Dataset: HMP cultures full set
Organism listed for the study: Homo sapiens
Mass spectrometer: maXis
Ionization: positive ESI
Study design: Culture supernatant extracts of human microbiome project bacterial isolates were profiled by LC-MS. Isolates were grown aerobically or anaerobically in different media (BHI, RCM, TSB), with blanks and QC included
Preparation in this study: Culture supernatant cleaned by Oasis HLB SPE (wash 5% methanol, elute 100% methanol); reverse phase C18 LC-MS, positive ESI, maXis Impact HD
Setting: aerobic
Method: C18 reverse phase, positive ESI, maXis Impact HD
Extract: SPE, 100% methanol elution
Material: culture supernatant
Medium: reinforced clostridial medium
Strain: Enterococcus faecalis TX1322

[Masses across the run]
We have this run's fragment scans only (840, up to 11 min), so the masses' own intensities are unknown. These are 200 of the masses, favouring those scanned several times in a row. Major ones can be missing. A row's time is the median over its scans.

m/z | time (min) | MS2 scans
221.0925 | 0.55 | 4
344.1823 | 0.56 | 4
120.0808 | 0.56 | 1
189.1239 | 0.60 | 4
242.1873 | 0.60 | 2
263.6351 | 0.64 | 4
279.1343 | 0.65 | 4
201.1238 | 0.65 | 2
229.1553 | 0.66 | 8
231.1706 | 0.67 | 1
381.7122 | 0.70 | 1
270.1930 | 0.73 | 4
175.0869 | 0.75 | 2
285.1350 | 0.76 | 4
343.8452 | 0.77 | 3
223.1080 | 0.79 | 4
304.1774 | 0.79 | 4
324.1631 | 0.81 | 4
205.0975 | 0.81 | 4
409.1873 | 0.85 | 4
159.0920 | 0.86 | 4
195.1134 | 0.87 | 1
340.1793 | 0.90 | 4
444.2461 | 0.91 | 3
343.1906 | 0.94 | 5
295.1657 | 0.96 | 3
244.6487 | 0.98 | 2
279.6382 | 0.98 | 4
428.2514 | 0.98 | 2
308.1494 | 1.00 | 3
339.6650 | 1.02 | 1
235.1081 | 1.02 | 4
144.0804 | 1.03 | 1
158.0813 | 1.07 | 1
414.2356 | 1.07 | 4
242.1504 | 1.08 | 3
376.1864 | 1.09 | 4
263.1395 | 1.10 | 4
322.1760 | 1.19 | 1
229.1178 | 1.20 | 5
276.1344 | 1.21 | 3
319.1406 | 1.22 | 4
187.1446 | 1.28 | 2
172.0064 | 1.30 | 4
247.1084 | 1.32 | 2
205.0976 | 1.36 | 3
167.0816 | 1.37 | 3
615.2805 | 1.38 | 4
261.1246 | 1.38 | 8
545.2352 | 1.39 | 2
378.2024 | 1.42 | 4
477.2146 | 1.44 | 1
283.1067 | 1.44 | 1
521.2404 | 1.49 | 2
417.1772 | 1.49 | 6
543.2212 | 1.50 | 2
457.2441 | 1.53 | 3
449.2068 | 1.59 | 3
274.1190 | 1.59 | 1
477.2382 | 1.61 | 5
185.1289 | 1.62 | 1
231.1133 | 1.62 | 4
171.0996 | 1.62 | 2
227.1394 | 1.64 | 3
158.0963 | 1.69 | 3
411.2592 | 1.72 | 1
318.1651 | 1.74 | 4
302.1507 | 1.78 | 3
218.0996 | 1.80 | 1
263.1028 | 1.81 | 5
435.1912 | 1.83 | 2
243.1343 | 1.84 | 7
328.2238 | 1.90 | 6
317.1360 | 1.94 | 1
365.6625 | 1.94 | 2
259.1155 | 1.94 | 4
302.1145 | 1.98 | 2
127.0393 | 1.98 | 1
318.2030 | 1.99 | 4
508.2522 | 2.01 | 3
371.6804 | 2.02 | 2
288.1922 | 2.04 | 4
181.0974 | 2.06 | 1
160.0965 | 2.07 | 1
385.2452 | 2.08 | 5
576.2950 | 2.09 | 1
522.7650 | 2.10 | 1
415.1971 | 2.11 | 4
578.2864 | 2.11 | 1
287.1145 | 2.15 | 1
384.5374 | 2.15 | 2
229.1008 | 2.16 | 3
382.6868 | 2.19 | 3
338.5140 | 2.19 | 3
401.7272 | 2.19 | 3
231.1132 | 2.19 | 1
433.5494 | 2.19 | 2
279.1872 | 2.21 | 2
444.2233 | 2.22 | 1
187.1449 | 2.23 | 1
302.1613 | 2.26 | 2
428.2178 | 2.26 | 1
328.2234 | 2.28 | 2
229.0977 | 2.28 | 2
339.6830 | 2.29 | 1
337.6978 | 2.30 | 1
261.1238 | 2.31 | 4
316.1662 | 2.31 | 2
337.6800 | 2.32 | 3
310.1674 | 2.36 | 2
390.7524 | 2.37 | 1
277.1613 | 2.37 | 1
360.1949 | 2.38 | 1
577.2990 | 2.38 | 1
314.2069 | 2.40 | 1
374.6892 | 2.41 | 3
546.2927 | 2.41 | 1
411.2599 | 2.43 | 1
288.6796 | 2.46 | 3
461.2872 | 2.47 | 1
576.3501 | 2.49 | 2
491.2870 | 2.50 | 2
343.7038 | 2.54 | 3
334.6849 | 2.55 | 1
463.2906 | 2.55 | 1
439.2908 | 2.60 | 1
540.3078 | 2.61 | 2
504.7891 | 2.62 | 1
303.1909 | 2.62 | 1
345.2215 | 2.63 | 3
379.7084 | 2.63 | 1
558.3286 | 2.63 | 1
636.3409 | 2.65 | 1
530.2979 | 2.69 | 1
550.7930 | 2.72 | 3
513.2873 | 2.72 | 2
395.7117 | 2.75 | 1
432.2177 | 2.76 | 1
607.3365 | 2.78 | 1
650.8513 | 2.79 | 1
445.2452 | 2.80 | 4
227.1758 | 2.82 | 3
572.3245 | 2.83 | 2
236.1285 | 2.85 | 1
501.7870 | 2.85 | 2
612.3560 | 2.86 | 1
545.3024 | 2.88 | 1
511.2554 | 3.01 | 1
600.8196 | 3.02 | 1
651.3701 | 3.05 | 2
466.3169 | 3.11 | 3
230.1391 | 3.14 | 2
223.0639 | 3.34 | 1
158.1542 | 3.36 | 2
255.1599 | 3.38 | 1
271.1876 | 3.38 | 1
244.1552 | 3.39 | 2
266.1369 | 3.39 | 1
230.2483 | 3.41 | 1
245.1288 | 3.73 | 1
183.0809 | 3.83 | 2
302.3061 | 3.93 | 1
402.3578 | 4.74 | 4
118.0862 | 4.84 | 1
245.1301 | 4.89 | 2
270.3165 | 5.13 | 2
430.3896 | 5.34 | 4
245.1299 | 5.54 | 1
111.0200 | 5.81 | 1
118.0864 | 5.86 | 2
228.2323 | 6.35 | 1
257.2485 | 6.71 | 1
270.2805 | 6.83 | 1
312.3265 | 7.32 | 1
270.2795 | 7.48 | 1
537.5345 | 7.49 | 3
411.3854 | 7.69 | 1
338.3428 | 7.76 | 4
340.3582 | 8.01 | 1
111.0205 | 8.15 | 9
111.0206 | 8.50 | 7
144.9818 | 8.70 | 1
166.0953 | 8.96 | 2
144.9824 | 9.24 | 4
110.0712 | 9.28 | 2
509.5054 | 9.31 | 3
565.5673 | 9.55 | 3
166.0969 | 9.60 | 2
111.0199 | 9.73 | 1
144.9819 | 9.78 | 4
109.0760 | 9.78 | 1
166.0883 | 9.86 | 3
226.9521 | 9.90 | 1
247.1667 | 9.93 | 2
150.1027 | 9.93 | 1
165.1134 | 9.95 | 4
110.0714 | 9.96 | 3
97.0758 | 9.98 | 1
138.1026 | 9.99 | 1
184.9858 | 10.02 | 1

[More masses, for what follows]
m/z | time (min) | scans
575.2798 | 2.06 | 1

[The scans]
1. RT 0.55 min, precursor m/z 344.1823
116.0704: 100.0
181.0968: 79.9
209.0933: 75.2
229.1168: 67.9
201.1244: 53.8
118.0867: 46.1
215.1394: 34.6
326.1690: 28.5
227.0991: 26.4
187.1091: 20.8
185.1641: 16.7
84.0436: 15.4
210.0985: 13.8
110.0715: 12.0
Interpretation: Precursor loses C5H7NO3 to 215.1394. [M+H]+ of C15H25N3O6; a weak lead is Glu-Val-Pro, CC(C)C(NC(=O)C(N)CCC(=O)O)C(=O)N1CCCC1C(=O)O or something close to it. Class: Carboxylic acids and derivatives.

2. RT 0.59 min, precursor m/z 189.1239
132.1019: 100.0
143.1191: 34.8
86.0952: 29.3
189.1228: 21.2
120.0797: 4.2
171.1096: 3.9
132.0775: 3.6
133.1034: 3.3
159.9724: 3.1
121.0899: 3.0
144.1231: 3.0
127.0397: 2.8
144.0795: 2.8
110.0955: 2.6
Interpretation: Gly-Leu, C8H16N2O3, [M+H]+, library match (level 2). SMILES CC(C)CC(NC(=O)CN)C(=O)O No standard was run, so an isomer is possible. Compound class: Organic acids and derivatives > Carboxylic acids and derivatives.

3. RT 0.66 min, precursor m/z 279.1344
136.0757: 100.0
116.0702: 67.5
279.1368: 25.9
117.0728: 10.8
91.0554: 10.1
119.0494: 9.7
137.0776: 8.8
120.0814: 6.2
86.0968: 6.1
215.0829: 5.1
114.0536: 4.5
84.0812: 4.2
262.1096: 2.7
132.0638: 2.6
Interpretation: C14H18N2O4, [M+H]+: tyrosyl-proline or an isomer (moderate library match). C1CCN(C(=O)C(N)Cc2ccc(O)cc2)C1C(=O)O. Compound class: Carboxylic acids and derivatives.

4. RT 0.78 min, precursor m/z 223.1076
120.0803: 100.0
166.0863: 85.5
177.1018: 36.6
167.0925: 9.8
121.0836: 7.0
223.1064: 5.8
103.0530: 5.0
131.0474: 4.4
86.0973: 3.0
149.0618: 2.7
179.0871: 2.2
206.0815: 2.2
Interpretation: Losses: CH2O2 (formic acid (or H2O + CO)) to 177.1018. Level 2: Glycyl-L-phenylalanine | C11H14N2O3 | [M+H]+ | NCC(=O)NC(Cc1ccccc1)C(=O)O Isomers are not excluded. Compound class: Carboxylic acids and derivatives.

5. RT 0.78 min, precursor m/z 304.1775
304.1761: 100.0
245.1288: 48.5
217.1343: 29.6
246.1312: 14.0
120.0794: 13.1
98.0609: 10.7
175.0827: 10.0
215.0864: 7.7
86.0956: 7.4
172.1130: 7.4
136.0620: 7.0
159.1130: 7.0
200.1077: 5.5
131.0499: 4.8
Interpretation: [M+H]+ of C15H21N5O2; probably N=C(N)NCCCC1NC(=O)C(Cc2ccccc2)NC1=O or a near isomer. Class: Carboxylic acids and derivatives.

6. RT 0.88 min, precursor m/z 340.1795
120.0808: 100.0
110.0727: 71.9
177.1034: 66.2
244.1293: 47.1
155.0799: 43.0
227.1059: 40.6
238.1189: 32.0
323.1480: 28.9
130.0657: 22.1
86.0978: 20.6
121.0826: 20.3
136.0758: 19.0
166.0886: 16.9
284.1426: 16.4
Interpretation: [M+H]+ of C18H21N5O2; a weak lead is Alogliptin, Cn1c(=O)cc(N2CCCC(N)C2)n(Cc2ccccc2C#N)c1=O or something close to it. A better scan would help confirm this.
Structure candidates for C18H21N5O2 [M+H]+, most likely first:
  Alogliptin, Cn1c(=O)cc(N2CCCC(N)C2)n(Cc2ccccc2C#N)c1=O (38%)
  none of these (62%)

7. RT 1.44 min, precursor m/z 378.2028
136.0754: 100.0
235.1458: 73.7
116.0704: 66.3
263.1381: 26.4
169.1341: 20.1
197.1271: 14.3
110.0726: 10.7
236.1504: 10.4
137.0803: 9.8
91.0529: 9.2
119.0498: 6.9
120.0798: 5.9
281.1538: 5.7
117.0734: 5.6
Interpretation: [M+H]+ of C19H27N3O5; a weak lead is Tyr-Val-Pro, CC(C)C(NC(=O)C(N)Cc1ccc(O)cc1)C(=O)N1CCCC1C(=O)O or something close to it. Class: Carboxylic acids and derivatives.

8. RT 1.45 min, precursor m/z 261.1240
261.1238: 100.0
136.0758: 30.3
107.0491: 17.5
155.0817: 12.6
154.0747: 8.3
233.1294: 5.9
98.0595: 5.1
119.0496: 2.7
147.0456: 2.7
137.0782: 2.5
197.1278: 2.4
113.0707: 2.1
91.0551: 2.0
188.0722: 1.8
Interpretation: [M+H]+ of C14H16N2O3. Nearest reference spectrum cyclo(tyrosyl-prolyl), O=C1C(Cc2ccc(O)cc2)N=C(O)C2CCCN12; the fit is partial, so an isomer is as likely. Compound class: Carboxylic acids and derivatives.

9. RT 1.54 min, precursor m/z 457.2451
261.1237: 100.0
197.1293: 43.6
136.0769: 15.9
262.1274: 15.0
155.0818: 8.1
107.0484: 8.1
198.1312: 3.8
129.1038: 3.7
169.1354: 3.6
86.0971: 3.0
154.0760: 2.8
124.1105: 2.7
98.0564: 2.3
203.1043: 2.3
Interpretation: [M+H]+ of C24H32N4O5; a weak lead is Mabetailiamide, CC(C)C1NC(=O)C2CCCN2C(=O)C(Cc2ccc(O)cc2)NC(=O)C2CCCN2C1=O or something close to it. Class: Carboxylic acids and derivatives.

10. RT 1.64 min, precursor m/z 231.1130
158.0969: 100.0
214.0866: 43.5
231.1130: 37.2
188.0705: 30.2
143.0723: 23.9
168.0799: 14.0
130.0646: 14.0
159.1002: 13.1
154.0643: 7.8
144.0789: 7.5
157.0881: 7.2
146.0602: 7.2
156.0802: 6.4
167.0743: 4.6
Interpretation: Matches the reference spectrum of Tetrahydroharman-3-carboxylic acid. Formula C13H14N2O2, ion [M+H]+, structure [nH]1c2c(c3ccccc13)CC(C(=O)O)NC2C. Belongs to Alkaloids and derivatives > Harmala alkaloids.

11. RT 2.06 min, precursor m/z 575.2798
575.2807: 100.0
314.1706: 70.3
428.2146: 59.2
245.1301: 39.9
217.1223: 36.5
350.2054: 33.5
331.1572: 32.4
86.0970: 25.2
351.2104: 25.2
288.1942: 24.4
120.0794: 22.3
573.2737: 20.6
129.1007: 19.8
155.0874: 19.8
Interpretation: [M+H]+ of C27H38N6O8; a weak lead is NC(=O)CCC(NC(=O)C1CCCN1C(=O)C1CCCN1C(=O)C(N)Cc1ccccc1)C(=O)NC(CO)C(=O)O or something close to it. Class: Polypeptides. A better scan would help confirm this.

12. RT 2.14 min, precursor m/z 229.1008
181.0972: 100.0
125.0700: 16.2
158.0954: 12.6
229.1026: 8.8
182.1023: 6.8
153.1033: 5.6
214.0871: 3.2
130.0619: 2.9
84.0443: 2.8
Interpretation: Precursor loses CH4S to 181.0972. [M+H]+ of C10H16N2O2S; a weak lead is cyclo(methionylpropyl), CSCCC1NC(=O)C2CCCN2C1=O or something close to it. Class: Carboxylic acids and derivatives.

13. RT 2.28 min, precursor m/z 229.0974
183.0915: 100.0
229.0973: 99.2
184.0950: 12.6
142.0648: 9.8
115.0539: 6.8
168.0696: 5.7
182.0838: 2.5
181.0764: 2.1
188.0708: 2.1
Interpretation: Precursor loses CH2O2 to 183.0915. Likely CC1=NC(C(=O)O)Cc2c1[nH]c1ccccc21 (C13H12N2O2, [M+H]+).
Structure candidates for C13H12N2O2 [M+H]+, most likely first:
  CC1=NC(C(=O)O)Cc2c1[nH]c1ccccc21 (72%)
  none of these (28%)

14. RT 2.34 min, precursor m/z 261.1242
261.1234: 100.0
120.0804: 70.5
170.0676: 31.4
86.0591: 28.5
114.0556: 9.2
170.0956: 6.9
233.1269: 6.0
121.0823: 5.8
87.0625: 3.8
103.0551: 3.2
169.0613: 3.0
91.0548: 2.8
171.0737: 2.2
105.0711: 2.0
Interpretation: The precursor loses CO (carbon monoxide) to 233.1269. Level 3: C14H16N2O3 | [M+H]+ | cyclo(Phe-4-Hyp) or isomer | c1ccc(CC2NC(=O)C3CC(O)CN3C2=O)cc1 Ambiguous: cyclo(-L-Phe-D-6-Hyp) (O=C1C(Cc2ccccc2)NC(=O)C2(O)CCCN12) fits too. Compound class: Organic acids and derivatives > Carboxylic acids and derivatives.

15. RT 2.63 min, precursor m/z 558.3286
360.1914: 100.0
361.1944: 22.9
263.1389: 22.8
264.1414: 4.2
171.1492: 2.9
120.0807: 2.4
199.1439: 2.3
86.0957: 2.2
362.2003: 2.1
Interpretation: [M+H]+ of C29H43N5O6; probably CC(C)C(N)C(=O)NC(C(=O)N1CCCC1C(=O)N1CCCC1C(=O)NC(Cc1ccccc1)C(=O)O)C(C)C or a near isomer. Class: Polypeptides.

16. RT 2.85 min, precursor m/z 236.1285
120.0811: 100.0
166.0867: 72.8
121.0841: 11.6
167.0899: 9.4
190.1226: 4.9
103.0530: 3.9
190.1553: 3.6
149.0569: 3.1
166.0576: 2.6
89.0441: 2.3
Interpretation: Peaks explained: 190.1226 C12H16NO+, 166.0867 C9H12NO2+, 103.0530 C8H7+. Phe-C4:0, C13H17NO3, [M+H]+, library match (level 2). SMILES OC(=O)C(Cc1ccccc1)NC(=O)CCC

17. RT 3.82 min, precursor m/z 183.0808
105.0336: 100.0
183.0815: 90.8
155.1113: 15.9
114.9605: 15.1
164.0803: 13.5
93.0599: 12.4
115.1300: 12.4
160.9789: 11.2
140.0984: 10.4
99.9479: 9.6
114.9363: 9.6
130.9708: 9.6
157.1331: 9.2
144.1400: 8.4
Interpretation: Precursor loses C6H6 to 105.0336. [M+H]+ of C13H10O; a weak lead is Benzophenone, O=C(c1ccccc1)c1ccccc1 or something close to it. Class: Benzene and substituted derivatives.
Structure candidates for C13H10O [M+H]+, most likely first:
  Benzophenone, O=C(c1ccccc1)c1ccccc1 (43%)
  Atractylodin, CC=CC#CC#CC=Cc1ccco1 (4%)
  none of these (53%)

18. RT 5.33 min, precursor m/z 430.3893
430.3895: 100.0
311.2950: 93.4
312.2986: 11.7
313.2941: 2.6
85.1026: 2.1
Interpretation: [M]+ of C25H52NO4; a weak lead is bis(2-hydroxyethyl)-methyl-(2-octadecanoyloxyethyl)azanium, CCCCCCCCCCCCCCCCCC(=O)OCC[N+](C)(CCO)CCO or something close to it.

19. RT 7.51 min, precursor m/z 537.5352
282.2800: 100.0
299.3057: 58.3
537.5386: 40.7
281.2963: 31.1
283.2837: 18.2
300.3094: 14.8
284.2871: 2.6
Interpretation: [M+H]+ of C34H68N2O2; a weak lead is N-[2-(hexadecanoylamino)ethyl]hexadecanamide, CCCCCCCCCCCCCCCC(=O)NCCNC(=O)CCCCCCCCCCCCCCC or something close to it. Class: Fatty Acyls.

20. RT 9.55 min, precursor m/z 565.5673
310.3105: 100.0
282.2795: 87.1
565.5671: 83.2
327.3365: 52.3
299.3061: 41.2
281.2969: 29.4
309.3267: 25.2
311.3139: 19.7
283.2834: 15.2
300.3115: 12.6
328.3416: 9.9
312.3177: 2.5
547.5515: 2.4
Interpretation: [M+H]+ of C36H72N2O2; probably N-[2-(hexadecanoylamino)ethyl]octadecanamide, CCCCCCCCCCCCCCCCCC(=O)NCCNC(=O)CCCCCCCCCCCCCCC or a near isomer. Class: Fatty Acyls.

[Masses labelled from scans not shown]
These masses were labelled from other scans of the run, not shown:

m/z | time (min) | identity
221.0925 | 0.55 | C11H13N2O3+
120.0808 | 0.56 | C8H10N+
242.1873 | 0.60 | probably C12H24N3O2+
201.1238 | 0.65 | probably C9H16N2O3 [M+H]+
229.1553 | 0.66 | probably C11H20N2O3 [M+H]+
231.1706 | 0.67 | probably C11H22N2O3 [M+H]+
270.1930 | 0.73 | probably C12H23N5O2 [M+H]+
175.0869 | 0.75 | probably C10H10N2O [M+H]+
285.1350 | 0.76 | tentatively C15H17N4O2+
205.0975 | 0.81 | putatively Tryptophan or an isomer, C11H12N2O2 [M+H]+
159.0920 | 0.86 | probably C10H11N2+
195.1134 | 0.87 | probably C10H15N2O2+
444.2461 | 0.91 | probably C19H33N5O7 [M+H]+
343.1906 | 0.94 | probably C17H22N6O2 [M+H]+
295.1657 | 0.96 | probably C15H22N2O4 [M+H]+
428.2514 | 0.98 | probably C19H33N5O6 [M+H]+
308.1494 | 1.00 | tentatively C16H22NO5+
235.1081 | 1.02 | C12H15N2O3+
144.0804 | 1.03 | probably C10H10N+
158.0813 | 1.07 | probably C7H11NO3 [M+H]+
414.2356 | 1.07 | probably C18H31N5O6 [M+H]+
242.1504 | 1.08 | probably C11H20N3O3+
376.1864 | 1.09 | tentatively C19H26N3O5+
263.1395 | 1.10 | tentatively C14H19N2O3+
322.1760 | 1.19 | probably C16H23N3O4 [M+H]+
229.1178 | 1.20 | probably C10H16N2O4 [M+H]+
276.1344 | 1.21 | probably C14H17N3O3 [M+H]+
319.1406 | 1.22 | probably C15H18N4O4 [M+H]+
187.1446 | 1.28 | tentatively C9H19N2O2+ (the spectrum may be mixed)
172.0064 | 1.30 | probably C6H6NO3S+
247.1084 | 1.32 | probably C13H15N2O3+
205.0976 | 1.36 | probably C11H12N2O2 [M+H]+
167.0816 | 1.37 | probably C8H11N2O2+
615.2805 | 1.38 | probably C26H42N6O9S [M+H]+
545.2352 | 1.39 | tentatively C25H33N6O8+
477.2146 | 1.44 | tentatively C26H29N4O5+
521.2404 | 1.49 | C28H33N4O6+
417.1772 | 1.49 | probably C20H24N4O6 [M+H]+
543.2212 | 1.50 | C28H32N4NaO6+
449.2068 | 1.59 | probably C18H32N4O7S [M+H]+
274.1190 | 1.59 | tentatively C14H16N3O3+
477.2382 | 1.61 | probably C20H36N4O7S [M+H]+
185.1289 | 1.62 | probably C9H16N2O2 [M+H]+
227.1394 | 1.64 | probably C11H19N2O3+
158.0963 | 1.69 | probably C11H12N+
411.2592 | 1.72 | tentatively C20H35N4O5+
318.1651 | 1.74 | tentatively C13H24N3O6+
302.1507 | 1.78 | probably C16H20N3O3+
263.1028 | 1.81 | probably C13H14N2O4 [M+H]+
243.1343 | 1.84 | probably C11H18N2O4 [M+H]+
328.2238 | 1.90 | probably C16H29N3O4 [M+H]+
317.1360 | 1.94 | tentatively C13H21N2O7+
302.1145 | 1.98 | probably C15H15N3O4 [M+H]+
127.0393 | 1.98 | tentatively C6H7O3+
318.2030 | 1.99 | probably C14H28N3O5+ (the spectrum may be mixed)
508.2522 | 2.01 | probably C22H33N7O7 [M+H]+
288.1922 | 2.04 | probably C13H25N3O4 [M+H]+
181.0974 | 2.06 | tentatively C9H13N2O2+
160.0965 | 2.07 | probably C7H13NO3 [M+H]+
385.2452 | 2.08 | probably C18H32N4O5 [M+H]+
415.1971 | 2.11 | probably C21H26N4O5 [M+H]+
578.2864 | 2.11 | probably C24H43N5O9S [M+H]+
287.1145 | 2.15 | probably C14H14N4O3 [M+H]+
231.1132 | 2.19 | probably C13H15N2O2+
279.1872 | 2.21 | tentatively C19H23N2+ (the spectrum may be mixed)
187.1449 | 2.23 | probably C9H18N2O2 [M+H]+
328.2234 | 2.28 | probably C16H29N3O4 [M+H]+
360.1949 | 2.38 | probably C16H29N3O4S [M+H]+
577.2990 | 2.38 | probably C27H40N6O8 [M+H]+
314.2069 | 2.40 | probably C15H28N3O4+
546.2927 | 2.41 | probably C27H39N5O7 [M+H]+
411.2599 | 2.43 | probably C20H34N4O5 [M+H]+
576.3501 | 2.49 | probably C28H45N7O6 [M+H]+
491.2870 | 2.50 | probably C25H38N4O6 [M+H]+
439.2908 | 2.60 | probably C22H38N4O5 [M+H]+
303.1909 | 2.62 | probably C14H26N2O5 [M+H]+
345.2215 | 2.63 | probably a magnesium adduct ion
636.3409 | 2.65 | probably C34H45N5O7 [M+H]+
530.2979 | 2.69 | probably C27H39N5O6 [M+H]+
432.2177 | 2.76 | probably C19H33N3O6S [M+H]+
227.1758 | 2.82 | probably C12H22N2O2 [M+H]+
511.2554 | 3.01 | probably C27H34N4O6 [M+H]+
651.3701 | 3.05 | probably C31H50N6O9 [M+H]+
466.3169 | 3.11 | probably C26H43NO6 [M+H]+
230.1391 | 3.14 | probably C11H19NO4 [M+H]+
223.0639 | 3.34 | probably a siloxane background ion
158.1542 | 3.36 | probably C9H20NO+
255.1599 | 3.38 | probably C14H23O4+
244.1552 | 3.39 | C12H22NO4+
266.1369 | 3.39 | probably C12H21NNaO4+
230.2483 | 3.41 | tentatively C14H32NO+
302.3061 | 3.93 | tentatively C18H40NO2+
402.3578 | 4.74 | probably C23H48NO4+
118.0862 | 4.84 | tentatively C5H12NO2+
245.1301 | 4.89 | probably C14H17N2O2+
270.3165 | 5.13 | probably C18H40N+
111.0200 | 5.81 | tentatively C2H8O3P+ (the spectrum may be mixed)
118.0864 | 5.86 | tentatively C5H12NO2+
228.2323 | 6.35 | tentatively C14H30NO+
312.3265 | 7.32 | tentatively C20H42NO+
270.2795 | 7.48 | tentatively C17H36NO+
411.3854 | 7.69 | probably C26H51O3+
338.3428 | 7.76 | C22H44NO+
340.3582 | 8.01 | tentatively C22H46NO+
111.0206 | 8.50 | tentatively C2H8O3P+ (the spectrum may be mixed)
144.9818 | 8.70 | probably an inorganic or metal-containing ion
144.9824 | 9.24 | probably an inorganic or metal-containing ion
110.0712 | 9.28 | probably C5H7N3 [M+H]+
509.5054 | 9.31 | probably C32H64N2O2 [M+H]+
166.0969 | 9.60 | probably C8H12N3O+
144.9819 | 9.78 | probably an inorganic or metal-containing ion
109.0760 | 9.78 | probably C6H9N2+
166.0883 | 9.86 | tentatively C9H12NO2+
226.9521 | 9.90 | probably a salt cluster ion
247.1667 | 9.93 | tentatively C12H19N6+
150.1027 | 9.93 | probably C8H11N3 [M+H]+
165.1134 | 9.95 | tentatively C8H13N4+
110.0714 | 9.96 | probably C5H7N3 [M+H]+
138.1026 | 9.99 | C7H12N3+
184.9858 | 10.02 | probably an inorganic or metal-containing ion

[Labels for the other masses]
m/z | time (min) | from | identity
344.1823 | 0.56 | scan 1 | tentatively Glu-Val-Pro or an isomer, C15H25N3O6 [M+H]+
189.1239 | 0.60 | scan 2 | putatively Gly-Leu or an isomer, C8H16N2O3 [M+H]+
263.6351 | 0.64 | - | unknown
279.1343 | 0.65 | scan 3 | tentatively tyrosyl-proline or an isomer, C14H18N2O4 [M+H]+
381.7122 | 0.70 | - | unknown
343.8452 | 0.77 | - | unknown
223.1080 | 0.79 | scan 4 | putatively Glycyl-L-phenylalanine, C11H14N2O3 [M+H]+
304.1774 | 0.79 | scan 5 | likely N=C(N)NCCCC1NC(=O)C(Cc2ccccc2)NC1=O or an isomer, C15H21N5O2 [M+H]+
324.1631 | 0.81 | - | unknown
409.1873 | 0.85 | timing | probably [2M+H]+ of the molecule that gives 205.0975 (putatively Tryptophan or an isomer)
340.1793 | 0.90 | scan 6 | tentatively Alogliptin or an isomer, C18H21N5O2 [M+H]+
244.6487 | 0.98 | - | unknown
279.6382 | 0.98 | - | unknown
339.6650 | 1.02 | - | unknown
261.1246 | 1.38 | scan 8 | tentatively cyclo(tyrosyl-prolyl) or an isomer, C14H16N2O3 [M+H]+
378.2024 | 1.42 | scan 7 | tentatively Tyr-Val-Pro or an isomer, C19H27N3O5 [M+H]+
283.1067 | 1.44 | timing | probably [M+Na]+ of the molecule that gives 261.1246 (tentatively cyclo(tyrosyl-prolyl) or an isomer)
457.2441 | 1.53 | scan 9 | tentatively Mabetailiamide or an isomer, C24H32N4O5 [M+H]+
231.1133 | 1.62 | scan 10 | putatively Tetrahydroharman-3-carboxylic acid, C13H14N2O2 [M+H]+
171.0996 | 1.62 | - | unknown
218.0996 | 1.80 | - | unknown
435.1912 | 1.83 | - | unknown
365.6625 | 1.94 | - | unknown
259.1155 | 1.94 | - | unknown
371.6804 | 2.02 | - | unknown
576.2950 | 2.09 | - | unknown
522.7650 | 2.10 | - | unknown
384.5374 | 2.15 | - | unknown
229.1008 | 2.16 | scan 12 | tentatively cyclo(methionylpropyl) or an isomer, C10H16N2O2S [M+H]+
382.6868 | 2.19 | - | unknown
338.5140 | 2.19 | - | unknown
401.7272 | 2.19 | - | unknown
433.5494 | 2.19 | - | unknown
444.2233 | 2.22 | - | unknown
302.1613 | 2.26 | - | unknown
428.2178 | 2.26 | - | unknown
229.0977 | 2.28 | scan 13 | likely CC1=NC(C(=O)O)Cc2c1[nH]c1ccccc21, C13H12N2O2 [M+H]+
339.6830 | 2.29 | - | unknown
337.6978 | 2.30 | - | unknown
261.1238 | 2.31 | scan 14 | tentatively cyclo(Phe-4-Hyp) or an isomer, C14H16N2O3 [M+H]+
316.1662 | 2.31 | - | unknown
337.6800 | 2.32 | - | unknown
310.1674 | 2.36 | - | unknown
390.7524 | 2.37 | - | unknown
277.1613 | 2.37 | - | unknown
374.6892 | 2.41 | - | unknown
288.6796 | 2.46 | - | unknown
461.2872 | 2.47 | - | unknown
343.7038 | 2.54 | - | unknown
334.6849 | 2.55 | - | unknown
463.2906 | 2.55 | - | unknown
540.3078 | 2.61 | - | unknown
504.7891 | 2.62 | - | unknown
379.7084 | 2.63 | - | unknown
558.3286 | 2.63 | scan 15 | likely CC(C)C(N)C(=O)NC(C(=O)N1CCCC1C(=O)N1CCCC1C(=O)NC(Cc1ccccc1)C(=O)O)C(C)C or an isomer, C29H43N5O6 [M+H]+
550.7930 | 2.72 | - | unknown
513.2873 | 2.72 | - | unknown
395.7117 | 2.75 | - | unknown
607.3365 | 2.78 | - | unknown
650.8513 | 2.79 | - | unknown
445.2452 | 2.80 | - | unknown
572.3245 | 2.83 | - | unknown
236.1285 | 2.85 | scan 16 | putatively Phe-C4:0, C13H17NO3 [M+H]+
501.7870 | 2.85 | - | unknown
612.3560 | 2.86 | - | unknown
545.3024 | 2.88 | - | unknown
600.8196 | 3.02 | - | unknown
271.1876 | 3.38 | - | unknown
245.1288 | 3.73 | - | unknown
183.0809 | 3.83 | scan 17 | tentatively Benzophenone or an isomer, C13H10O [M+H]+, usually a lab contaminant
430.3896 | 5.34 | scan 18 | tentatively bis(2-hydroxyethyl)-methyl-(2-octadecanoyloxyethyl)azanium or an isomer, C25H52NO4 [M]+, usually a lab contaminant
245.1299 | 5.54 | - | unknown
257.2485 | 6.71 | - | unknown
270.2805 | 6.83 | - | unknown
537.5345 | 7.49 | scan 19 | tentatively N-[2-(hexadecanoylamino)ethyl]hexadecanamide or an isomer, C34H68N2O2 [M+H]+, usually a lab contaminant
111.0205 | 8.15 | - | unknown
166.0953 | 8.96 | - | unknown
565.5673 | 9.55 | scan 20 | likely N-[2-(hexadecanoylamino)ethyl]octadecanamide or an isomer, C36H72N2O2 [M+H]+, usually a lab contaminant
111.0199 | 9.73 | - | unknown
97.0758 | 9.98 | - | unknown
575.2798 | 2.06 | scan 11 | tentatively NC(=O)CCC(NC(=O)C1CCCN1C(=O)C1CCCN1C(=O)C(N)Cc1ccccc1)C(=O)NC(CO)C(=O)O or an isomer, C27H38N6O8 [M+H]+

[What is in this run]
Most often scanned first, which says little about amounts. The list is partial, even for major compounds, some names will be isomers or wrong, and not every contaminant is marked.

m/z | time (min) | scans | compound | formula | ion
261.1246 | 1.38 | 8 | tentatively cyclo(tyrosyl-prolyl) or an isomer | C14H16N2O3 | [M+H]+
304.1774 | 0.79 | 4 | likely N=C(N)NCCCC1NC(=O)C(Cc2ccccc2)NC1=O or an isomer | C15H21N5O2 | [M+H]+
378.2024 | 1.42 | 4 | tentatively Tyr-Val-Pro or an isomer | C19H27N3O5 | [M+H]+
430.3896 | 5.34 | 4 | tentatively bis(2-hydroxyethyl)-methyl-(2-octadecanoyloxyethyl)azanium or an isomer, usually a lab contaminant | C25H52NO4 | [M]+
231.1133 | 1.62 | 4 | putatively Tetrahydroharman-3-carboxylic acid | C13H14N2O2 | [M+H]+
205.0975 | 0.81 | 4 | putatively Tryptophan or an isomer | C11H12N2O2 | [M+H]+
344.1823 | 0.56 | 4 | tentatively Glu-Val-Pro or an isomer | C15H25N3O6 | [M+H]+
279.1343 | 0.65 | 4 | tentatively tyrosyl-proline or an isomer | C14H18N2O4 | [M+H]+
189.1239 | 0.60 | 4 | putatively Gly-Leu or an isomer | C8H16N2O3 | [M+H]+
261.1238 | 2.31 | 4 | tentatively cyclo(Phe-4-Hyp) or an isomer | C14H16N2O3 | [M+H]+
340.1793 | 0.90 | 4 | tentatively Alogliptin or an isomer | C18H21N5O2 | [M+H]+
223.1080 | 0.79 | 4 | putatively Glycyl-L-phenylalanine | C11H14N2O3 | [M+H]+
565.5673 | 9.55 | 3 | likely N-[2-(hexadecanoylamino)ethyl]octadecanamide or an isomer, usually a lab contaminant | C36H72N2O2 | [M+H]+
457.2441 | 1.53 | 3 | tentatively Mabetailiamide or an isomer | C24H32N4O5 | [M+H]+
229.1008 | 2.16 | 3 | tentatively cyclo(methionylpropyl) or an isomer | C10H16N2O2S | [M+H]+
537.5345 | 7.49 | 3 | tentatively N-[2-(hexadecanoylamino)ethyl]hexadecanamide or an isomer, usually a lab contaminant | C34H68N2O2 | [M+H]+
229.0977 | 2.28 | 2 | likely CC1=NC(C(=O)O)Cc2c1[nH]c1ccccc21 | C13H12N2O2 | [M+H]+
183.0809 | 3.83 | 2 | tentatively Benzophenone or an isomer, usually a lab contaminant | C13H10O | [M+H]+
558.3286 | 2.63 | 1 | likely CC(C)C(N)C(=O)NC(C(=O)N1CCCC1C(=O)N1CCCC1C(=O)NC(Cc1ccccc1)C(=O)O)C(C)C or an isomer | C29H43N5O6 | [M+H]+
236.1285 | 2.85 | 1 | putatively Phe-C4:0 | C13H17NO3 | [M+H]+
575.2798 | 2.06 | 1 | tentatively NC(=O)CCC(NC(=O)C1CCCN1C(=O)C1CCCN1C(=O)C(N)Cc1ccccc1)C(=O)NC(CO)C(=O)O or an isomer | C27H38N6O8 | [M+H]+